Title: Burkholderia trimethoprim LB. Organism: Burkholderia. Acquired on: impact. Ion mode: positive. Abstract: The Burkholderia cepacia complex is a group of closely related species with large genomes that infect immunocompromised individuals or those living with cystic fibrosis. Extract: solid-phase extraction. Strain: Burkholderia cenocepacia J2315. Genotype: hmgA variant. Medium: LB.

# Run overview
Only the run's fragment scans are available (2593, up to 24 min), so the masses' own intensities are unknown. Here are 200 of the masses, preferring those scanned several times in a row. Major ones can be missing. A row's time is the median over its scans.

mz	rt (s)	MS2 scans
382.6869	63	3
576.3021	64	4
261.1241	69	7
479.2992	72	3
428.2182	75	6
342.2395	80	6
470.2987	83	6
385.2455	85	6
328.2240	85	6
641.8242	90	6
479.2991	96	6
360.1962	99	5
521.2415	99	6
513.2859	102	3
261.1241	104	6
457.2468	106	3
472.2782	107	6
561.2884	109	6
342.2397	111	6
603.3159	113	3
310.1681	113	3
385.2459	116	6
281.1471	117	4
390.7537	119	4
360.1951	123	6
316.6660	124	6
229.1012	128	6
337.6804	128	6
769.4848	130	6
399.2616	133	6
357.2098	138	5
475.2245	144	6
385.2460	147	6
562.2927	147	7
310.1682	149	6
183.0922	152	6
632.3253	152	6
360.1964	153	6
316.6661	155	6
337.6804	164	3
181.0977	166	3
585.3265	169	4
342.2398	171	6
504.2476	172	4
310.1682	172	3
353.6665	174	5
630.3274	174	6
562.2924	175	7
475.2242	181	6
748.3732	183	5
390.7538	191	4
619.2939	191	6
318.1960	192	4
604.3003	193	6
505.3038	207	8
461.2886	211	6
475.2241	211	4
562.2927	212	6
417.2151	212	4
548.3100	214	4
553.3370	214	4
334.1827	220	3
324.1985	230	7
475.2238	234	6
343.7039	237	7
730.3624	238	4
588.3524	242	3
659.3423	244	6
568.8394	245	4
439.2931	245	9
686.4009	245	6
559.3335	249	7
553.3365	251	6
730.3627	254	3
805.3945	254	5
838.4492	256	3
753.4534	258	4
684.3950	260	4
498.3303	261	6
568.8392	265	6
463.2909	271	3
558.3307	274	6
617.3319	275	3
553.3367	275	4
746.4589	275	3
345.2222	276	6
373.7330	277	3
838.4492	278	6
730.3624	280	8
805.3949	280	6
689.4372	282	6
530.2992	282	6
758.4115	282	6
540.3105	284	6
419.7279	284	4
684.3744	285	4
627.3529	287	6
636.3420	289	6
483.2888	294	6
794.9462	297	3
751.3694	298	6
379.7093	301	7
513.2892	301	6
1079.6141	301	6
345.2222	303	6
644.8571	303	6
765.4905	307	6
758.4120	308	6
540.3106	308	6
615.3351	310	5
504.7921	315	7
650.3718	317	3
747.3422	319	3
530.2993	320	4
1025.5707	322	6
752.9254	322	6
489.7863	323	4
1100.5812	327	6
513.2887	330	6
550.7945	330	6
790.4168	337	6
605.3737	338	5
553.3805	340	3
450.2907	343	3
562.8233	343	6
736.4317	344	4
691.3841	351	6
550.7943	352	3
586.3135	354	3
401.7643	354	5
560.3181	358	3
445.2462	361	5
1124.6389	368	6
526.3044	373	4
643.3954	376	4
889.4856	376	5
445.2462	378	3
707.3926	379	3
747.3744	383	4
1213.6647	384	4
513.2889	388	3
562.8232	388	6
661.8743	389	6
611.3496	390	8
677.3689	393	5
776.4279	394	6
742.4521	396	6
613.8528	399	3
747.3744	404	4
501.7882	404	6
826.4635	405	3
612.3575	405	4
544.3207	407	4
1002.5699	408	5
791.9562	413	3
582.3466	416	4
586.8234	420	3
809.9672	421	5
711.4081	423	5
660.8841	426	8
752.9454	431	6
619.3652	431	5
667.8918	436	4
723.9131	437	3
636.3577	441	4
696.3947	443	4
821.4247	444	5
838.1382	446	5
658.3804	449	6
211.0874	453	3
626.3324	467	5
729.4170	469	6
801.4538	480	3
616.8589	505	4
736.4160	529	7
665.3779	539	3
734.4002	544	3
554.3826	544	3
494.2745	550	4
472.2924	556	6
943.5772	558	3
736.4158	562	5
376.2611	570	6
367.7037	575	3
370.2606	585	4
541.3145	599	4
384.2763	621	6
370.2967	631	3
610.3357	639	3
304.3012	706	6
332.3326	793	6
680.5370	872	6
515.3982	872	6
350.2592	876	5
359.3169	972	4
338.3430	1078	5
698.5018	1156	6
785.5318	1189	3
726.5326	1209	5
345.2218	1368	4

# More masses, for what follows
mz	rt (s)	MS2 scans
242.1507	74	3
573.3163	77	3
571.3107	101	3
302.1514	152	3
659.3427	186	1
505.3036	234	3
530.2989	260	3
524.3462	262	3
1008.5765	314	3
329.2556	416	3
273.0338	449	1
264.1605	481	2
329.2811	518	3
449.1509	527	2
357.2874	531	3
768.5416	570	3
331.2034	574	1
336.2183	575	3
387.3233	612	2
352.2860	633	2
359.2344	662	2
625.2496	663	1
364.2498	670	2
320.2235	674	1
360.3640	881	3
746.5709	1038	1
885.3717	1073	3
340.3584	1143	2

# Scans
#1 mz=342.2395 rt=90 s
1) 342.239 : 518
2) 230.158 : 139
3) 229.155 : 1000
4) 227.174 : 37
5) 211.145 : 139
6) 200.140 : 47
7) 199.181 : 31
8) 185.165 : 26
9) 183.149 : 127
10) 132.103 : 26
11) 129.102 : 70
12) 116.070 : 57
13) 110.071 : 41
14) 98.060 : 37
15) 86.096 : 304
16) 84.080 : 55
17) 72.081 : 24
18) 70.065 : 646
[M+H]+ of diprotin A (C17H31N3O4); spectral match. C1CCN(C(=O)C(N)C(C)CC)C1C(=O)NC(C(=O)O)C(C)CC No standard was run, so an isomer is possible.
Annotated peaks:
- 70.065 = C4H8N+
- 72.081 = C4H10N+
- 84.080 = C5H10N+
- 86.096 = C5H12N+
- 98.060 = C5H8NO+
- 116.070 = C5H10NO2+
- 129.102 = C6H13N2O+
- 183.149 = C10H19N2O+
- 211.145 = C11H19N2O2+
- 229.155 = C11H21N2O3+
- 342.239 = C17H32N3O4+ precursor

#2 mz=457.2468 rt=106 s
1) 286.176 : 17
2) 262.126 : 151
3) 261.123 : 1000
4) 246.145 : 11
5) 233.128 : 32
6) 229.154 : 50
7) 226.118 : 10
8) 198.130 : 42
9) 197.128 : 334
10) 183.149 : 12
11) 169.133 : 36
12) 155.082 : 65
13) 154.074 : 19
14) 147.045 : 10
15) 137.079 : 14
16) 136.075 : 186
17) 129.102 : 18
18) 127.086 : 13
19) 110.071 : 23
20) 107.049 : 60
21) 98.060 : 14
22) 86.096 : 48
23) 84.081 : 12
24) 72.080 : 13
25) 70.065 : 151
[M+H]+ of C24H32N4O5; a weak lead is Mabetailiamide, CC(C)C1NC(=O)C2CCCN2C(=O)C(Cc2ccc(O)cc2)NC(=O)C2CCCN2C1=O or something close to it. Confidence 0.60.
Annotated peaks:
- 70.065 = C4H8N+
- 86.096 = C5H12N+
- 107.049 = C7H7O+
- 136.075 = C8H10NO+
- 155.082 = C7H11N2O2+
- 197.128 = C10H17N2O2+
- 229.154 = C11H21N2O3+
- 261.123 = C14H17N2O3+

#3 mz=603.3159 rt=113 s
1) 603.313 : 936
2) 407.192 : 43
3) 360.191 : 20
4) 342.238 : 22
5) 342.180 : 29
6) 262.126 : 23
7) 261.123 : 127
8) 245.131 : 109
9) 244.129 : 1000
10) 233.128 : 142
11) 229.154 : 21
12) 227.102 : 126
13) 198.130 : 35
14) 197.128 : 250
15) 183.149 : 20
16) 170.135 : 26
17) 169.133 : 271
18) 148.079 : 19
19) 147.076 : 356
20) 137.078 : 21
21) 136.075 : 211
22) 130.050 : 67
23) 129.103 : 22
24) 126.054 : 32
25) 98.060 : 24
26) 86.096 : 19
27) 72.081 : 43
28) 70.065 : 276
Likely CC(C)C(N)C(=O)N1CCCC1C(=O)NC(Cc1ccc(O)cc1)C(=O)N1CCCC1C(=O)NC(CCC(N)=O)C(=O)O or a close isomer (C29H42N6O8, [M+H]+). Confidence 0.79.
Annotated peaks:
- 70.065 = C4H8N+
- 72.081 = C4H10N+
- 130.050 = C5H8NO3+
- 136.075 = C8H10NO+
- 147.076 = C5H11N2O3+
- 169.133 = C9H17N2O+
- 197.128 = C10H17N2O2+
- 227.102 = C10H15N2O4+
- 233.128 = C13H17N2O2+
- 244.129 = C10H18N3O4+
- 261.123 = C14H17N2O3+
- 407.192 = C19H27N4O6+
- 603.313 = C29H43N6O8+ precursor

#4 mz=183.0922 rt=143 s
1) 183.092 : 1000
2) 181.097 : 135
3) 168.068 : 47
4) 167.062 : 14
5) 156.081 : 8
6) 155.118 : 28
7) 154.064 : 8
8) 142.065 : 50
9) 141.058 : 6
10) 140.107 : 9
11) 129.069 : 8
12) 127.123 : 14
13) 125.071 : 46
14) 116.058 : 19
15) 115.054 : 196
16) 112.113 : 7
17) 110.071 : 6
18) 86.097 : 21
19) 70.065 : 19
Harman, Cc1nccc2c1[nH]c1ccccc12; C12H10N2, [M+H]+. No standard was run. Confidence 0.93. Class: Harmala alkaloids.
Possible structures for C12H10N2 [M+H]+ (probability):
- Harman, Cc1nccc2c1[nH]c1ccccc12: 93%
- something else: 7%
Annotated peaks:
- 115.054 = C9H7+
- 129.069 = C10H9+
- 142.065 = C10H8N+
- 154.064 = C11H8N+
- 156.081 = C11H10N+
- 168.068 = C11H8N2+•
- 183.092 = C12H11N2+ precursor

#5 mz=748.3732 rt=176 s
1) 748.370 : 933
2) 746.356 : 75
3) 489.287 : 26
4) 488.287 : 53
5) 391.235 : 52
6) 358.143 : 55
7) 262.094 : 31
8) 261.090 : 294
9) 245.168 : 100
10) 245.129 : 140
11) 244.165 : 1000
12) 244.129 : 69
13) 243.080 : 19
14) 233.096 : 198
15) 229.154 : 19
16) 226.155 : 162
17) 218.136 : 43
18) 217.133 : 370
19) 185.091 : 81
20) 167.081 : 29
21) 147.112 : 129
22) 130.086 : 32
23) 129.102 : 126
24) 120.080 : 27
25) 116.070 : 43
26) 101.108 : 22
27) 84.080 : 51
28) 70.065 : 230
Likely CSCCC(NC(=O)C(N)CCC(=O)O)C(=O)N1CCCC1C(=O)NC(Cc1ccccc1)C(=O)N1CCCC1C(=O)NC(CCCCN)C(=O)O or a close isomer (C35H53N7O9S, [M+H]+). Confidence 0.77.
Annotated peaks:
- 70.065 = C4H8N+
- 84.080 = C5H10N+
- 116.070 = C5H10NO2+
- 129.102 = C6H13N2O+
- 147.112 = C6H15N2O2+
- 185.091 = C8H13N2O3+
- 217.133 = C13H17N2O+
- 226.155 = C11H20N3O2+
- 244.165 = C11H22N3O3+
- 245.129 = C14H17N2O2+
- 391.235 = C20H31N4O4+
- 748.370 = C35H54N7O9S+ precursor

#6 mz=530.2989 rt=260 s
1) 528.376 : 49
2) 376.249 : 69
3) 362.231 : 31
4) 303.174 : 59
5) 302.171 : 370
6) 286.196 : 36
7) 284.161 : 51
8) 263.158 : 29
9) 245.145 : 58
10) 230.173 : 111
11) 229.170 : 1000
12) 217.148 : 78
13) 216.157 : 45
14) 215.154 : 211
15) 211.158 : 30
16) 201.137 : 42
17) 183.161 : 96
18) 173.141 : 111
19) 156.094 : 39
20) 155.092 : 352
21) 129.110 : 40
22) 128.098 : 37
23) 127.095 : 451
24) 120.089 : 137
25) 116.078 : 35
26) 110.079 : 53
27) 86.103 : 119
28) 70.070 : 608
[M+H]+ of C27H39N5O6; a weak lead is CCC(C)C(NC(=O)C1CCCN1C(=O)CNC(=O)C1CCCN1C(=O)C(N)Cc1ccccc1)C(=O)O or something close to it. Confidence 0.52. Class: Polypeptides. This scan alone may not settle the call.
Possible structures for C27H39N5O6 [M+H]+ (probability):
- CCC(C)C(NC(=O)C1CCCN1C(=O)CNC(=O)C1CCCN1C(=O)C(N)Cc1ccccc1)C(=O)O: 32%
- CC(C)CC(NC(=O)C1CCCN1C(=O)CNC(=O)C1CCCN1C(=O)C(N)Cc1ccccc1)C(=O)O (in silico): 3%
- something else: 65%
Annotated peaks:
- 155.092 = C6H11N4O+
- 183.161 = C9H19N4+
- 215.154 = C14H19N2+
- 229.170 = C15H21N2+
- 284.161 = C13H22N3O4+
- 302.171 = C13H24N3O5+

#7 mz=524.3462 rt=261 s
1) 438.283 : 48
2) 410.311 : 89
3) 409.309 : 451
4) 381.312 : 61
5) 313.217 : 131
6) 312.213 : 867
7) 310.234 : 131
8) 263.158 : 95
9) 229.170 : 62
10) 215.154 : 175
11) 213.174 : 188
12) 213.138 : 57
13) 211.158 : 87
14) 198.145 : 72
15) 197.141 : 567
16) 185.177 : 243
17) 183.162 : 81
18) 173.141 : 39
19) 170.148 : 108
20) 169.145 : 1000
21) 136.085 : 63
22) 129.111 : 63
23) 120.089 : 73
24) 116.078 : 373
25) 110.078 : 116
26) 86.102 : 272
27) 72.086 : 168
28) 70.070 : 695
[M+H]+ of C26H45N5O6; a weak lead is CC(C)CC(NC(=O)C(N)C(C)C)C(=O)N1CCCC1C(=O)NC(C(=O)N1CCCC1C(=O)O)C(C)C or something close to it. This scan alone may not settle the call. Confidence 0.55.
Annotated peaks:
- 169.145 = C8H17N4+
- 213.138 = C14H17N2+
- 215.154 = C14H19N2+
- 229.170 = C15H21N2+
- 310.234 = C13H32N3O5+
- 312.213 = C12H30N3O6+
- 381.312 = C22H41N2O3+

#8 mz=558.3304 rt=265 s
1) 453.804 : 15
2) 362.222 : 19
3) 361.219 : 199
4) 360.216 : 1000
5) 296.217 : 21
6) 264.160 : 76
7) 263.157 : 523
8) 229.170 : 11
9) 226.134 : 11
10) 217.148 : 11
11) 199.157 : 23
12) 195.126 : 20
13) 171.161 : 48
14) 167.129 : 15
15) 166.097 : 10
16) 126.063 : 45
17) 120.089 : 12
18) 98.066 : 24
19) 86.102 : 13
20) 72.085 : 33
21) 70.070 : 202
Likely CC(C)C(N)C(=O)NC(C(=O)N1CCCC1C(=O)N1CCCC1C(=O)NC(Cc1ccccc1)C(=O)O)C(C)C or a close isomer (C29H43N5O6, [M+H]+). This scan alone may not settle the call. Confidence 0.74.
Annotated peaks:
- 171.161 = C8H19N4+

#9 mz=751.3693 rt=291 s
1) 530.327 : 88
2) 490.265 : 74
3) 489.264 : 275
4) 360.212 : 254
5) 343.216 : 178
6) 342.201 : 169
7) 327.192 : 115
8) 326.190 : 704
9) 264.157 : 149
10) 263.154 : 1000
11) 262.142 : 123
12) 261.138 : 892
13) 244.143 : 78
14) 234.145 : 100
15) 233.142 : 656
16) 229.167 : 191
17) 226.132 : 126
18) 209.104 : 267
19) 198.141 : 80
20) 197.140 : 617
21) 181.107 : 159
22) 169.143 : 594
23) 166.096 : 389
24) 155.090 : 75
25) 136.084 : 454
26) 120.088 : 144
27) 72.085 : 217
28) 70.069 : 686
[M+H]+ of C38H50N6O10; a weak lead is CC(C)C(NC(=O)C1CCCN1C(=O)C(N)Cc1ccc(O)cc1)C(=O)NC(CCC(=O)O)C(=O)N1CCCC1C(=O)NC(Cc1ccccc1)C(=O)O or something close to it. This scan alone may not settle the call. Confidence 0.66.
Annotated peaks:
- 197.140 = C9H17N4O+
- 209.104 = C11H15NO3+•
- 226.132 = C11H18N2O3+•
- 233.142 = C14H19NO2+•
- 261.138 = C18H17N2+
- 263.154 = C18H19N2+
- 326.190 = C24H24N+
- 343.216 = C24H27N2+
- 360.212 = C16H30N3O6+
- 489.264 = C31H37O5+

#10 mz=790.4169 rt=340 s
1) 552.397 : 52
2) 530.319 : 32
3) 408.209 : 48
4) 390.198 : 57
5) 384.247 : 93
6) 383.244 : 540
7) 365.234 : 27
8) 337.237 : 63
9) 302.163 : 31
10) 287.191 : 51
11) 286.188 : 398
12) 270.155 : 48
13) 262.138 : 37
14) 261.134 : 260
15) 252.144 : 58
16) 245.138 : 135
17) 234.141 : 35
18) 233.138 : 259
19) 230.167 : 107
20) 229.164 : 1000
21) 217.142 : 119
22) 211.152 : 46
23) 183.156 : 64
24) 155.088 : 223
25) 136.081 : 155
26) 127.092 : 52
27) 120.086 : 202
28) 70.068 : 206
[M+H]+ of C41H55N7O9; a weak lead is CCC(C)C(NC(=O)C1CCCN1C(=O)CNC(=O)C1CCCN1C(=O)C(Cc1ccccc1)NC(=O)C1CCCN1C(=O)C(N)Cc1ccc(O)cc1)C(=O)O or something close to it. This scan alone may not settle the call. Confidence 0.66.
Annotated peaks:
- 233.138 = C11H21O5+
- 245.138 = C12H21O5+
- 252.144 = C10H22NO6+
- 270.155 = C10H24NO7+
- 286.188 = C12H24N5O3+
- 337.237 = C20H33O4+
- 408.209 = C15H30N5O8+

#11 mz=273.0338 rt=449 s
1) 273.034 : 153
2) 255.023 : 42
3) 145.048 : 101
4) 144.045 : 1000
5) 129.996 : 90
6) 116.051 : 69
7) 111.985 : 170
[M+H]+ of C13H8N2O3S, probably Indolokine A5, O=C(O)c1csc(C(=O)c2c[nH]c3ccccc23)n1. Confidence 0.74.
Possible structures for C13H8N2O3S [M+H]+ (probability):
- Indolokine A5, O=C(O)c1csc(C(=O)c2c[nH]c3ccccc23)n1: 74%
- 1H-indole-3-carbonyl 1,3-thiazole-4-carboxylate, O=C(OC(=O)c1c[nH]c2ccccc12)c1cscn1: 3%
- something else: 23%
Annotated peaks:
- 111.985 = C4H2NOS+
- 129.996 = C4H4NO2S+
- 144.045 = C9H6NO+
- 255.023 = C13H7N2O2S+
- 273.034 = C13H9N2O3S+ precursor

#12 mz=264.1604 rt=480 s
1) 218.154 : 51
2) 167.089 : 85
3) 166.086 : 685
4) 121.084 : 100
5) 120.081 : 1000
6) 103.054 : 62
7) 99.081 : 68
Level 2: Phe-C6:0 | C15H21NO3 | [M+H]+ | C(=O)(O)C(Cc1ccccc1)NC(=O)CCCCC Stereochemistry is not determined.
Annotated peaks:
- 99.081 = C6H11O+
- 103.054 = C8H7+
- 120.081 = C8H10N+ phenylalanine immonium
- 166.086 = C9H12NO2+
- 218.154 = C14H20NO+

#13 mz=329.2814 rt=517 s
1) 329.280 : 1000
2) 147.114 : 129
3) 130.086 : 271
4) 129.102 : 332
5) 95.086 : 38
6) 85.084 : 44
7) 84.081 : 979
[M+H]+ of C18H36N2O3; a weak lead is Lauroyl Lysine, CCCCCCCCCCCC(=O)NCCCCC(N)C(=O)O or something close to it. Confidence 0.63.
Annotated peaks:
- 84.081 = C5H10N+
- 129.102 = C6H13N2O+
- 130.086 = C6H12NO2+
- 147.114 = C6H15N2O2+
- 329.280 = C18H37N2O3+ precursor

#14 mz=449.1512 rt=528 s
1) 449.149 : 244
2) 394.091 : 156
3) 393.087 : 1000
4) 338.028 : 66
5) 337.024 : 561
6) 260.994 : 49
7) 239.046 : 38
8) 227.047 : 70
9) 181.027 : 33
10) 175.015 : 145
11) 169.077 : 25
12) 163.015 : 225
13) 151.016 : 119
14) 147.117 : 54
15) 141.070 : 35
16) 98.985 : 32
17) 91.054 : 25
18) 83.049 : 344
[M+H]+ of C19H30O8P2; best candidate, uncertain: CC(C)(C)c1ccc(OP2(=O)OCC3(COP(=O)(O)OC3)CO2)c(C(C)(C)C)c1. Confidence 0.55.
Possible structures for C19H30O8P2 [M+H]+ (probability):
- CC(C)(C)c1ccc(OP2(=O)OCC3(COP(=O)(O)OC3)CO2)c(C(C)(C)C)c1: 55%
- something else: 45%
Annotated peaks:
- 83.049 = C5H7O+
- 147.117 = C11H15+
- 151.016 = C4H8O4P+
- 163.015 = C5H8O4P+
- 175.015 = C6H8O4P+
- 227.047 = C10H12O4P+
- 337.024 = C11H15O8P2+
- 393.087 = C15H23O8P2+
- 449.149 = C19H31O8P2+ precursor

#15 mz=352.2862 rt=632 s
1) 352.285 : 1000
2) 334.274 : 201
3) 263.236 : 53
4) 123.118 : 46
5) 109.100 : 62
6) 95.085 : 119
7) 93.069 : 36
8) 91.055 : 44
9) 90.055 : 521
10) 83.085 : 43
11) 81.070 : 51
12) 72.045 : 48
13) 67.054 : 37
Tentative: FA 18:2 amide of alanine (C21H37NO3, [M+H]+).
Annotated peaks:
- 67.054 = C5H7+
- 81.070 = C6H9+
- 83.085 = C6H11+
- 90.055 = C3H8NO2+
- 93.069 = C7H9+
- 95.085 = C7H11+
- 109.100 = C8H13+
- 263.236 = C18H31O+
- 352.285 = C21H38NO3+ precursor

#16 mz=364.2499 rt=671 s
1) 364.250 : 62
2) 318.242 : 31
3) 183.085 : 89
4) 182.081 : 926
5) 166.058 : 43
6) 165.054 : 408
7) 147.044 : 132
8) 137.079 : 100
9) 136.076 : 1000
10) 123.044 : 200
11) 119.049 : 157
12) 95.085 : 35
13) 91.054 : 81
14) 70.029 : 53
Neutral formula C21H33NO4 ([M+H]+); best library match N-Dodecanoyl-L-Tyrosine, SMILES CCCCCCCCCCCC(=O)NC(Cc1ccc(O)cc1)C(=O)O. Chain isomers are possible.
Annotated peaks:
- 91.054 = C7H7+
- 95.085 = C7H11+
- 119.049 = C8H7O+
- 123.044 = C7H7O2+
- 136.076 = C8H10NO+
- 147.044 = C9H7O2+
- 165.054 = C9H9O3+
- 182.081 = C9H12NO3+
- 364.250 = C21H34NO4+ precursor

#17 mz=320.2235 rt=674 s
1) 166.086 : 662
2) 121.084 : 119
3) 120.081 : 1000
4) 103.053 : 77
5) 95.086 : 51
Neutral formula C19H29NO3 ([M+H]+); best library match Phe-C10:0, SMILES CCCCCCCCCC(=O)NC(Cc1ccccc1)C(=O)O. Regioisomers cannot be ruled out by MS2.
Annotated peaks:
- 95.086 = C7H11+
- 103.053 = C8H7+
- 120.081 = C8H10N+ phenylalanine immonium
- 166.086 = C9H12NO2+

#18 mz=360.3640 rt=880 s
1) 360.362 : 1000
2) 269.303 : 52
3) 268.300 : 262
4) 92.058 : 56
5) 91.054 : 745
Cetalkonium, CCCCCCCCCCCCCCCC[N+](C)(C)Cc1ccccc1 or a close isomer (C25H46N, [M]+). Confidence 0.95.
Annotated peaks:
- 91.054 = C7H7+
- 268.300 = C18H38N+
- 360.362 = C25H46N+ precursor

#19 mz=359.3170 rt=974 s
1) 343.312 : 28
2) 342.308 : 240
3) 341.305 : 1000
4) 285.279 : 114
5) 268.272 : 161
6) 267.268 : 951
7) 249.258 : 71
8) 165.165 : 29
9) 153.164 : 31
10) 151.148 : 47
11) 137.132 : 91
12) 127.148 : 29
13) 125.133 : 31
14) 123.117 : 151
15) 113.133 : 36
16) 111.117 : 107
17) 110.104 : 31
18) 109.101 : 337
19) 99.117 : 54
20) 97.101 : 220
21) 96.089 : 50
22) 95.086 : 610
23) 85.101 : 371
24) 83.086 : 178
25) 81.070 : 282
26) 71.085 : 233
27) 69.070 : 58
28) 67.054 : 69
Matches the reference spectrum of MG 18:0: C21H42O4, ion [M+H]+. The spectrum gives chain length, not branching or attachment site.
Annotated peaks:
- 67.054 = C5H7+
- 69.070 = C5H9+
- 71.085 = C5H11+
- 81.070 = C6H9+
- 83.086 = C6H11+
- 85.101 = C6H13+
- 95.086 = C7H11+
- 97.101 = C7H13+
- 99.117 = C7H15+
- 109.101 = C8H13+
- 111.117 = C8H15+
- 123.117 = C9H15+
- 125.133 = C9H17+
- 137.132 = C10H17+
- 151.148 = C11H19+
- 249.258 = C18H33+
- 267.268 = C18H35O+
- 285.279 = C18H37O2+
- 341.305 = C21H41O3+

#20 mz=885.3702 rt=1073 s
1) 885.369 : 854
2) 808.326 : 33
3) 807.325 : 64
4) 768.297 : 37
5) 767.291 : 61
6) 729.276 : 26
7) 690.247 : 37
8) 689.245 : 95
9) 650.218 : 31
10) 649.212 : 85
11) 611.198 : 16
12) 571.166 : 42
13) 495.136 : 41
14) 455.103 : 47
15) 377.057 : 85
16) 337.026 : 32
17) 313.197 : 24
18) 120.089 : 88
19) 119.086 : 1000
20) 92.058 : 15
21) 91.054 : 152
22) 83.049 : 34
[M+H]+ of C53H58O8P2; best candidate, uncertain: CC(C)(c1ccccc1)c1ccc(OP2(=O)OCC3(CO2)COP(=O)(Oc2ccc(C(C)(C)c4ccccc4)cc2C(C)(C)c2ccccc2)OC3)c(C(C)(C)c2ccccc2)c1. This scan alone may not settle the call. Confidence 0.52.
Possible structures for C53H58O8P2 [M+H]+ (probability):
- CC(C)(c1ccccc1)c1ccc(OP2(=O)OCC3(CO2)COP(=O)(Oc2ccc(C(C)(C)c4ccccc4)cc2C(C)(C)c2ccccc2)OC3)c(C(C)(C)c2ccccc2)c1: 52%
- something else: 48%
Annotated peaks:
- 91.054 = C7H7+
- 119.086 = C9H11+
- 377.057 = C21H14O5P+
- 689.245 = C45H38O5P+
- 885.369 = C53H59O8P2+ precursor

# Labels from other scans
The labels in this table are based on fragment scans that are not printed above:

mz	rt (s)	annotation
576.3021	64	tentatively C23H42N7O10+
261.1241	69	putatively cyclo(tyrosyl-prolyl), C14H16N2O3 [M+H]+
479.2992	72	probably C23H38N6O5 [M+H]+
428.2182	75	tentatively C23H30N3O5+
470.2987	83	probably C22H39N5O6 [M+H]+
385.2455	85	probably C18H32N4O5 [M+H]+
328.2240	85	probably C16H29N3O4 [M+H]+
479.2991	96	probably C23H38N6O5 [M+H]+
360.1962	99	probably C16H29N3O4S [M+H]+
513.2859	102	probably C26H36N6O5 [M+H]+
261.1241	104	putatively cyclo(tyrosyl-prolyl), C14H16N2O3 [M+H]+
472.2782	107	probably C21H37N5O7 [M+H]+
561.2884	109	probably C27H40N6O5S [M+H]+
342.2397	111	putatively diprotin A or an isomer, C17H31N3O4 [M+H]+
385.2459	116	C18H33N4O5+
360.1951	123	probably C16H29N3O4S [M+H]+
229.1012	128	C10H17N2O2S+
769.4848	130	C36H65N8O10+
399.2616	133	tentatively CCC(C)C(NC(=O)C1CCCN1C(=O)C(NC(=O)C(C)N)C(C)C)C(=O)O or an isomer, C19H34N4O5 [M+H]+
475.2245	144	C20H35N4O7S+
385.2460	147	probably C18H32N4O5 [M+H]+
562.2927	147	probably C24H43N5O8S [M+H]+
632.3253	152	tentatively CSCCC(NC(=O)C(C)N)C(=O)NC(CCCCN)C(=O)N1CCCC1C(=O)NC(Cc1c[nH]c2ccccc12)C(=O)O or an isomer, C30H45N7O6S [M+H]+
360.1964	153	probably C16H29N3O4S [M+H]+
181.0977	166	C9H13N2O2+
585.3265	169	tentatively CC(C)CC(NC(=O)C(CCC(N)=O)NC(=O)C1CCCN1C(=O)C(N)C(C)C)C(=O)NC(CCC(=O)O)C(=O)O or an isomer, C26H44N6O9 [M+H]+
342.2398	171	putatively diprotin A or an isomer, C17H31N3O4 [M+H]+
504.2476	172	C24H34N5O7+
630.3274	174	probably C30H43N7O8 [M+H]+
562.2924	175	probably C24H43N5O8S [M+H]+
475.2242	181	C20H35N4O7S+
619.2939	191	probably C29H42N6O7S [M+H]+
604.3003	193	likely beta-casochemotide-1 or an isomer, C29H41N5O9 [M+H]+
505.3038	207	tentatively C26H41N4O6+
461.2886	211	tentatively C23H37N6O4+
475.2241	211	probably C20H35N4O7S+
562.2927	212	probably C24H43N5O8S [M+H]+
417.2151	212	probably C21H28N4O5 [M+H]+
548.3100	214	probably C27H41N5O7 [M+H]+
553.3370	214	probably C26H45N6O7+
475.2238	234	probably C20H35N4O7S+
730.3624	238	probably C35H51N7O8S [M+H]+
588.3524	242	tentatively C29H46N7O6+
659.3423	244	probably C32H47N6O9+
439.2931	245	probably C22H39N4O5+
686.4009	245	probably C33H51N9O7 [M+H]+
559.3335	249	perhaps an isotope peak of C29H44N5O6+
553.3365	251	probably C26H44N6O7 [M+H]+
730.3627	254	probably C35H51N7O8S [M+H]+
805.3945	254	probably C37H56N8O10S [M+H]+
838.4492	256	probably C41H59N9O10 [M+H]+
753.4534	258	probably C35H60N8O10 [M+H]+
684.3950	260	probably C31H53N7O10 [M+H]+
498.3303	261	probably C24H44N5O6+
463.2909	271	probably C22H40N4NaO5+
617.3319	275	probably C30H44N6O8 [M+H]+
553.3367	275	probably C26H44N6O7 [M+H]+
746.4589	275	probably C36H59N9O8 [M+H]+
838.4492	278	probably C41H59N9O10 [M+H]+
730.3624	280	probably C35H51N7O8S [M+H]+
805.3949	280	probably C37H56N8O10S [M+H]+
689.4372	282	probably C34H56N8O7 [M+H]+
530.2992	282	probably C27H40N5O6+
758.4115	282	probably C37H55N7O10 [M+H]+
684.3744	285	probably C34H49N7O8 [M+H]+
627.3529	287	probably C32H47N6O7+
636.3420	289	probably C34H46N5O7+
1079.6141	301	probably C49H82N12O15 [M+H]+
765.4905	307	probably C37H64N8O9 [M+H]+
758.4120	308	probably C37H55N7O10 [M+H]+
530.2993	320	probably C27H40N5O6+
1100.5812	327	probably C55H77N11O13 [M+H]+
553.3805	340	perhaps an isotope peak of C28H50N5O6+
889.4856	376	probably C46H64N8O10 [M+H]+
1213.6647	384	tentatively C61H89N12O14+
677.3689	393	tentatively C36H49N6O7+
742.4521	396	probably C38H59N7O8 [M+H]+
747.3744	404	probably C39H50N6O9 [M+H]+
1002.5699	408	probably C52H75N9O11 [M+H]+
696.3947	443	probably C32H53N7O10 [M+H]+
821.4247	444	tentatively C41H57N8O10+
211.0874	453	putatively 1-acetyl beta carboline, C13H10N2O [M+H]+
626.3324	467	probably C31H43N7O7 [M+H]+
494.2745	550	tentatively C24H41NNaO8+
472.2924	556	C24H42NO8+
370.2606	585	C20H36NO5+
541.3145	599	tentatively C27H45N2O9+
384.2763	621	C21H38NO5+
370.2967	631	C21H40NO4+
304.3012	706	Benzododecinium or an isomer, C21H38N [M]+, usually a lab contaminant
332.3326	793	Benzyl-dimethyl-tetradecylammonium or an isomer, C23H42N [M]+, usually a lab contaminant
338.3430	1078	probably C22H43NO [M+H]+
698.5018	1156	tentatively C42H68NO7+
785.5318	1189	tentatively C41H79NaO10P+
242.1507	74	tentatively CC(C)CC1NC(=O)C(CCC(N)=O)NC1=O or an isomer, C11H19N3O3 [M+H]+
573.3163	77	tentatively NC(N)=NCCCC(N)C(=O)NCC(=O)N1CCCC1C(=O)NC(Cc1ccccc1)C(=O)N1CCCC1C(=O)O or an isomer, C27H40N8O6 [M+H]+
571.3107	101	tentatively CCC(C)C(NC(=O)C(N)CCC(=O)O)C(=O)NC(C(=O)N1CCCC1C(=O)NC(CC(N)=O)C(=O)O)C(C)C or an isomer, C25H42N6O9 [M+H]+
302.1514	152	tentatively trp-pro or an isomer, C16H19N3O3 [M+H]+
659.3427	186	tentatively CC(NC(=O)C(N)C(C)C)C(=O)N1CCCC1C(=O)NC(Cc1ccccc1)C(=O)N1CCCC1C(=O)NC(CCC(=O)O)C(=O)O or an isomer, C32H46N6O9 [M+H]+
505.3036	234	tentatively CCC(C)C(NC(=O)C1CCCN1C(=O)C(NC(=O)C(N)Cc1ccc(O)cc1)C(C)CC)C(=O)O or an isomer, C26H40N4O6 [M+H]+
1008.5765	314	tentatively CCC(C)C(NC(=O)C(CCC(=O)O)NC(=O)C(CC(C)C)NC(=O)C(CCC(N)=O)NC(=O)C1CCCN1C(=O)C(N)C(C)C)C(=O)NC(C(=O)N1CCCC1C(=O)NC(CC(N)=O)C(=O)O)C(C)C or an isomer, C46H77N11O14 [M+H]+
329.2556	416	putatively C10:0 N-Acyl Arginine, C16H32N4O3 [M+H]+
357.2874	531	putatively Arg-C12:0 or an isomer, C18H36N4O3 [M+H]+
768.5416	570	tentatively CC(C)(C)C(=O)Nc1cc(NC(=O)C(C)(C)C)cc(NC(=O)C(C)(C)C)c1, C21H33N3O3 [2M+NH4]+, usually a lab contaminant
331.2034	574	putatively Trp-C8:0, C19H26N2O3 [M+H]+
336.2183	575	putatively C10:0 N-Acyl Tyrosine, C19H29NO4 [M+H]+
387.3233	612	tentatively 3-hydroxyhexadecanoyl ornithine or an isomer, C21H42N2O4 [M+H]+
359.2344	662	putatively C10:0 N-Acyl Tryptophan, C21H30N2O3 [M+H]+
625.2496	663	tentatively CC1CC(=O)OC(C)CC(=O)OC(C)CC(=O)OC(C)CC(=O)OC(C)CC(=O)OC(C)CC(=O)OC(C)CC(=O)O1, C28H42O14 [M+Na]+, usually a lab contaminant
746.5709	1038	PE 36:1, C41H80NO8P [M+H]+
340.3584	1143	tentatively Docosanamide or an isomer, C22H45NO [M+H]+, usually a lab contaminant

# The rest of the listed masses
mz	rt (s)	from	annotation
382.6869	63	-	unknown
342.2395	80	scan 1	putatively diprotin A or an isomer, C17H31N3O4 [M+H]+
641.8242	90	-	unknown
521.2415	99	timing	probably [2M+H]+ of the molecule that gives 261.1241 (putatively cyclo(tyrosyl-prolyl))
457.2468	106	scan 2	tentatively Mabetailiamide or an isomer, C24H32N4O5 [M+H]+
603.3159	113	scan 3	likely CC(C)C(N)C(=O)N1CCCC1C(=O)NC(Cc1ccc(O)cc1)C(=O)N1CCCC1C(=O)NC(CCC(N)=O)C(=O)O or an isomer, C29H42N6O8 [M+H]+
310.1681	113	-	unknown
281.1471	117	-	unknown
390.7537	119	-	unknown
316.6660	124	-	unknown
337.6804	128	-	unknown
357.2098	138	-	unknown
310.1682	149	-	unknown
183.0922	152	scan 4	Harman, C12H10N2 [M+H]+
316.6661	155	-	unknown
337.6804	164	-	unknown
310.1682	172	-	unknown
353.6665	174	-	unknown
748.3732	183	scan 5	likely CSCCC(NC(=O)C(N)CCC(=O)O)C(=O)N1CCCC1C(=O)NC(Cc1ccccc1)C(=O)N1CCCC1C(=O)NC(CCCCN)C(=O)O or an isomer, C35H53N7O9S [M+H]+
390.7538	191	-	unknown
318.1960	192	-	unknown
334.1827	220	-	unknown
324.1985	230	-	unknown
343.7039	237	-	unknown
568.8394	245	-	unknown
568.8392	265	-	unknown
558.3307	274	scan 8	likely CC(C)C(N)C(=O)NC(C(=O)N1CCCC1C(=O)N1CCCC1C(=O)NC(Cc1ccccc1)C(=O)O)C(C)C or an isomer, C29H43N5O6 [M+H]+
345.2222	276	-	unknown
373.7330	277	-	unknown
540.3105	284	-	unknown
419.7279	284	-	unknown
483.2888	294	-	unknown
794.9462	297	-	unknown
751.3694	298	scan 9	tentatively CC(C)C(NC(=O)C1CCCN1C(=O)C(N)Cc1ccc(O)cc1)C(=O)NC(CCC(=O)O)C(=O)N1CCCC1C(=O)NC(Cc1ccccc1)C(=O)O or an isomer, C38H50N6O10 [M+H]+
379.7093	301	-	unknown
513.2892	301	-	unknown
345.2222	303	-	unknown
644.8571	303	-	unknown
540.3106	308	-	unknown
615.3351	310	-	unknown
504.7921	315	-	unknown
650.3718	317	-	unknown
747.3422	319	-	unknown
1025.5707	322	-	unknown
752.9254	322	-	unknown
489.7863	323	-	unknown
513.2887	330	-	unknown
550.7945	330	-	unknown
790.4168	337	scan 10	tentatively CCC(C)C(NC(=O)C1CCCN1C(=O)CNC(=O)C1CCCN1C(=O)C(Cc1ccccc1)NC(=O)C1CCCN1C(=O)C(N)Cc1ccc(O)cc1)C(=O)O or an isomer, C41H55N7O9 [M+H]+
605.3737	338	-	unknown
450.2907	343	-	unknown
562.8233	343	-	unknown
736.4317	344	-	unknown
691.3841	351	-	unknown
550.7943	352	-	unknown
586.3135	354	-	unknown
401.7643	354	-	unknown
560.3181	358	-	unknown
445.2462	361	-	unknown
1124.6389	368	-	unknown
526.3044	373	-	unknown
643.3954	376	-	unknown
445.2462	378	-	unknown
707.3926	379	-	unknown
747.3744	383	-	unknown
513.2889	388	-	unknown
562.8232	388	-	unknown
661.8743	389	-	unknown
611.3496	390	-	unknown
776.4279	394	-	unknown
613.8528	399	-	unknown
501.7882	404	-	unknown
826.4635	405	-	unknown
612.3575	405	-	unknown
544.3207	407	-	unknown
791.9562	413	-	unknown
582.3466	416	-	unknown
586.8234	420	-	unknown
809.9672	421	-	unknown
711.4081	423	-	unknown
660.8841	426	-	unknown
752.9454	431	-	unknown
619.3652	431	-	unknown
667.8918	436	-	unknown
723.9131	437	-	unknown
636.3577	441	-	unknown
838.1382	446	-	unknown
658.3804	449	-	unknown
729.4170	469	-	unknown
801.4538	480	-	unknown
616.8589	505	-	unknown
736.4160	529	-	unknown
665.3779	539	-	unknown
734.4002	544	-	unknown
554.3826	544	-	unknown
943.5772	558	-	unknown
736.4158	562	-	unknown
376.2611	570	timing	probably [M+H]+ of the molecule that gives 768.5416 (C21H33N3O3), usually a lab contaminant
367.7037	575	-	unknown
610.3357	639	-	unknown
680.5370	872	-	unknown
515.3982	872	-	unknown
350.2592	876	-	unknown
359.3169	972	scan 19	putatively MG 18:0, C21H42O4 [M+H]+
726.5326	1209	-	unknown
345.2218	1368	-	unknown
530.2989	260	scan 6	tentatively CCC(C)C(NC(=O)C1CCCN1C(=O)CNC(=O)C1CCCN1C(=O)C(N)Cc1ccccc1)C(=O)O or an isomer, C27H39N5O6 [M+H]+
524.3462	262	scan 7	tentatively CC(C)CC(NC(=O)C(N)C(C)C)C(=O)N1CCCC1C(=O)NC(C(=O)N1CCCC1C(=O)O)C(C)C or an isomer, C26H45N5O6 [M+H]+
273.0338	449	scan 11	likely Indolokine A5, C13H8N2O3S [M+H]+
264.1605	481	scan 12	putatively Phe-C6:0, C15H21NO3 [M+H]+
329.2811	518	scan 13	tentatively Lauroyl Lysine or an isomer, C18H36N2O3 [M+H]+
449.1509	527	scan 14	tentatively CC(C)(C)c1ccc(OP2(=O)OCC3(COP(=O)(O)OC3)CO2)c(C(C)(C)C)c1, C19H30O8P2 [M+H]+, usually a lab contaminant
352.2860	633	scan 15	tentatively FA 18:2 amide of alanine or an isomer, C21H37NO3 [M+H]+
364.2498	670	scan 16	putatively N-Dodecanoyl-L-Tyrosine or an isomer, C21H33NO4 [M+H]+
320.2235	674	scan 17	putatively Phe-C10:0, C19H29NO3 [M+H]+
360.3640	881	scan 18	Cetalkonium or an isomer, C25H46N [M]+, usually a lab contaminant
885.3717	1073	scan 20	tentatively CC(C)(c1ccccc1)c1ccc(OP2(=O)OCC3(CO2)COP(=O)(Oc2ccc(C(C)(C)c4ccccc4)cc2C(C)(C)c2ccccc2)OC3)c(C(C)(C)c2ccccc2)c1, C53H58O8P2 [M+H]+, usually a lab contaminant

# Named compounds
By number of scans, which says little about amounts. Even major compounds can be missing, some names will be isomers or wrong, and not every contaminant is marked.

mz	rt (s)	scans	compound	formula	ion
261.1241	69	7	putatively cyclo(tyrosyl-prolyl)	C14H16N2O3	[M+H]+
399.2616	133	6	tentatively CCC(C)C(NC(=O)C1CCCN1C(=O)C(NC(=O)C(C)N)C(C)C)C(=O)O or an isomer	C19H34N4O5	[M+H]+
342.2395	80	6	putatively diprotin A or an isomer	C17H31N3O4	[M+H]+
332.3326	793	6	Benzyl-dimethyl-tetradecylammonium or an isomer, usually a lab contaminant	C23H42N	[M]+
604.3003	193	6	likely beta-casochemotide-1 or an isomer	C29H41N5O9	[M+H]+
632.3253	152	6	tentatively CSCCC(NC(=O)C(C)N)C(=O)NC(CCCCN)C(=O)N1CCCC1C(=O)NC(Cc1c[nH]c2ccccc12)C(=O)O or an isomer	C30H45N7O6S	[M+H]+
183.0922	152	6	Harman	C12H10N2	[M+H]+
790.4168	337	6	tentatively CCC(C)C(NC(=O)C1CCCN1C(=O)CNC(=O)C1CCCN1C(=O)C(Cc1ccccc1)NC(=O)C1CCCN1C(=O)C(N)Cc1ccc(O)cc1)C(=O)O or an isomer	C41H55N7O9	[M+H]+
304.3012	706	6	Benzododecinium or an isomer, usually a lab contaminant	C21H38N	[M]+
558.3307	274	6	likely CC(C)C(N)C(=O)NC(C(=O)N1CCCC1C(=O)N1CCCC1C(=O)NC(Cc1ccccc1)C(=O)O)C(C)C or an isomer	C29H43N5O6	[M+H]+
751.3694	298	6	tentatively CC(C)C(NC(=O)C1CCCN1C(=O)C(N)Cc1ccc(O)cc1)C(=O)NC(CCC(=O)O)C(=O)N1CCCC1C(=O)NC(Cc1ccccc1)C(=O)O or an isomer	C38H50N6O10	[M+H]+
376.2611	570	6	tentatively CC(C)(C)C(=O)Nc1cc(NC(=O)C(C)(C)C)cc(NC(=O)C(C)(C)C)c1, usually a lab contaminant	C21H33N3O3	probably [M+H]+
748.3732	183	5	likely CSCCC(NC(=O)C(N)CCC(=O)O)C(=O)N1CCCC1C(=O)NC(Cc1ccccc1)C(=O)N1CCCC1C(=O)NC(CCCCN)C(=O)O or an isomer	C35H53N7O9S	[M+H]+
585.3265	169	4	tentatively CC(C)CC(NC(=O)C(CCC(N)=O)NC(=O)C1CCCN1C(=O)C(N)C(C)C)C(=O)NC(CCC(=O)O)C(=O)O or an isomer	C26H44N6O9	[M+H]+
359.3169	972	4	putatively MG 18:0	C21H42O4	[M+H]+
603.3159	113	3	likely CC(C)C(N)C(=O)N1CCCC1C(=O)NC(Cc1ccc(O)cc1)C(=O)N1CCCC1C(=O)NC(CCC(N)=O)C(=O)O or an isomer	C29H42N6O8	[M+H]+
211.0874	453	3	putatively 1-acetyl beta carboline	C13H10N2O	[M+H]+
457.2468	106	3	tentatively Mabetailiamide or an isomer	C24H32N4O5	[M+H]+
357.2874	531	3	putatively Arg-C12:0 or an isomer	C18H36N4O3	[M+H]+
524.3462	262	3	tentatively CC(C)CC(NC(=O)C(N)C(C)C)C(=O)N1CCCC1C(=O)NC(C(=O)N1CCCC1C(=O)O)C(C)C or an isomer	C26H45N5O6	[M+H]+
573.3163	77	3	tentatively NC(N)=NCCCC(N)C(=O)NCC(=O)N1CCCC1C(=O)NC(Cc1ccccc1)C(=O)N1CCCC1C(=O)O or an isomer	C27H40N8O6	[M+H]+
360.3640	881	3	Cetalkonium or an isomer, usually a lab contaminant	C25H46N	[M]+
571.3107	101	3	tentatively CCC(C)C(NC(=O)C(N)CCC(=O)O)C(=O)NC(C(=O)N1CCCC1C(=O)NC(CC(N)=O)C(=O)O)C(C)C or an isomer	C25H42N6O9	[M+H]+
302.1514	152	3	tentatively trp-pro or an isomer	C16H19N3O3	[M+H]+
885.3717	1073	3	tentatively CC(C)(c1ccccc1)c1ccc(OP2(=O)OCC3(CO2)COP(=O)(Oc2ccc(C(C)(C)c4ccccc4)cc2C(C)(C)c2ccccc2)OC3)c(C(C)(C)c2ccccc2)c1, usually a lab contaminant	C53H58O8P2	[M+H]+
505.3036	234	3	tentatively CCC(C)C(NC(=O)C1CCCN1C(=O)C(NC(=O)C(N)Cc1ccc(O)cc1)C(C)CC)C(=O)O or an isomer	C26H40N4O6	[M+H]+
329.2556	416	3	putatively C10:0 N-Acyl Arginine	C16H32N4O3	[M+H]+
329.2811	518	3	tentatively Lauroyl Lysine or an isomer	C18H36N2O3	[M+H]+
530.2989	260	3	tentatively CCC(C)C(NC(=O)C1CCCN1C(=O)CNC(=O)C1CCCN1C(=O)C(N)Cc1ccccc1)C(=O)O or an isomer	C27H39N5O6	[M+H]+
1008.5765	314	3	tentatively CCC(C)C(NC(=O)C(CCC(=O)O)NC(=O)C(CC(C)C)NC(=O)C(CCC(N)=O)NC(=O)C1CCCN1C(=O)C(N)C(C)C)C(=O)NC(C(=O)N1CCCC1C(=O)NC(CC(N)=O)C(=O)O)C(C)C or an isomer	C46H77N11O14	[M+H]+
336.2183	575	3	putatively C10:0 N-Acyl Tyrosine	C19H29NO4	[M+H]+
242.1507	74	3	tentatively CC(C)CC1NC(=O)C(CCC(N)=O)NC1=O or an isomer	C11H19N3O3	[M+H]+
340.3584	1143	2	tentatively Docosanamide or an isomer, usually a lab contaminant	C22H45NO	[M+H]+
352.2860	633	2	tentatively FA 18:2 amide of alanine or an isomer	C21H37NO3	[M+H]+
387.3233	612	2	tentatively 3-hydroxyhexadecanoyl ornithine or an isomer	C21H42N2O4	[M+H]+
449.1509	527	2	tentatively CC(C)(C)c1ccc(OP2(=O)OCC3(COP(=O)(O)OC3)CO2)c(C(C)(C)C)c1, usually a lab contaminant	C19H30O8P2	[M+H]+
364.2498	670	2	putatively N-Dodecanoyl-L-Tyrosine or an isomer	C21H33NO4	[M+H]+
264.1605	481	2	putatively Phe-C6:0	C15H21NO3	[M+H]+
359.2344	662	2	putatively C10:0 N-Acyl Tryptophan	C21H30N2O3	[M+H]+
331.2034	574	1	putatively Trp-C8:0	C19H26N2O3	[M+H]+
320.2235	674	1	putatively Phe-C10:0	C19H29NO3	[M+H]+
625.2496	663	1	tentatively CC1CC(=O)OC(C)CC(=O)OC(C)CC(=O)OC(C)CC(=O)OC(C)CC(=O)OC(C)CC(=O)OC(C)CC(=O)O1, usually a lab contaminant	C28H42O14	[M+Na]+
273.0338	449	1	likely Indolokine A5	C13H8N2O3S	[M+H]+
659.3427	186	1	tentatively CC(NC(=O)C(N)C(C)C)C(=O)N1CCCC1C(=O)NC(Cc1ccccc1)C(=O)N1CCCC1C(=O)NC(CCC(=O)O)C(=O)O or an isomer	C32H46N6O9	[M+H]+
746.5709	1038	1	PE 36:1	C41H80NO8P	[M+H]+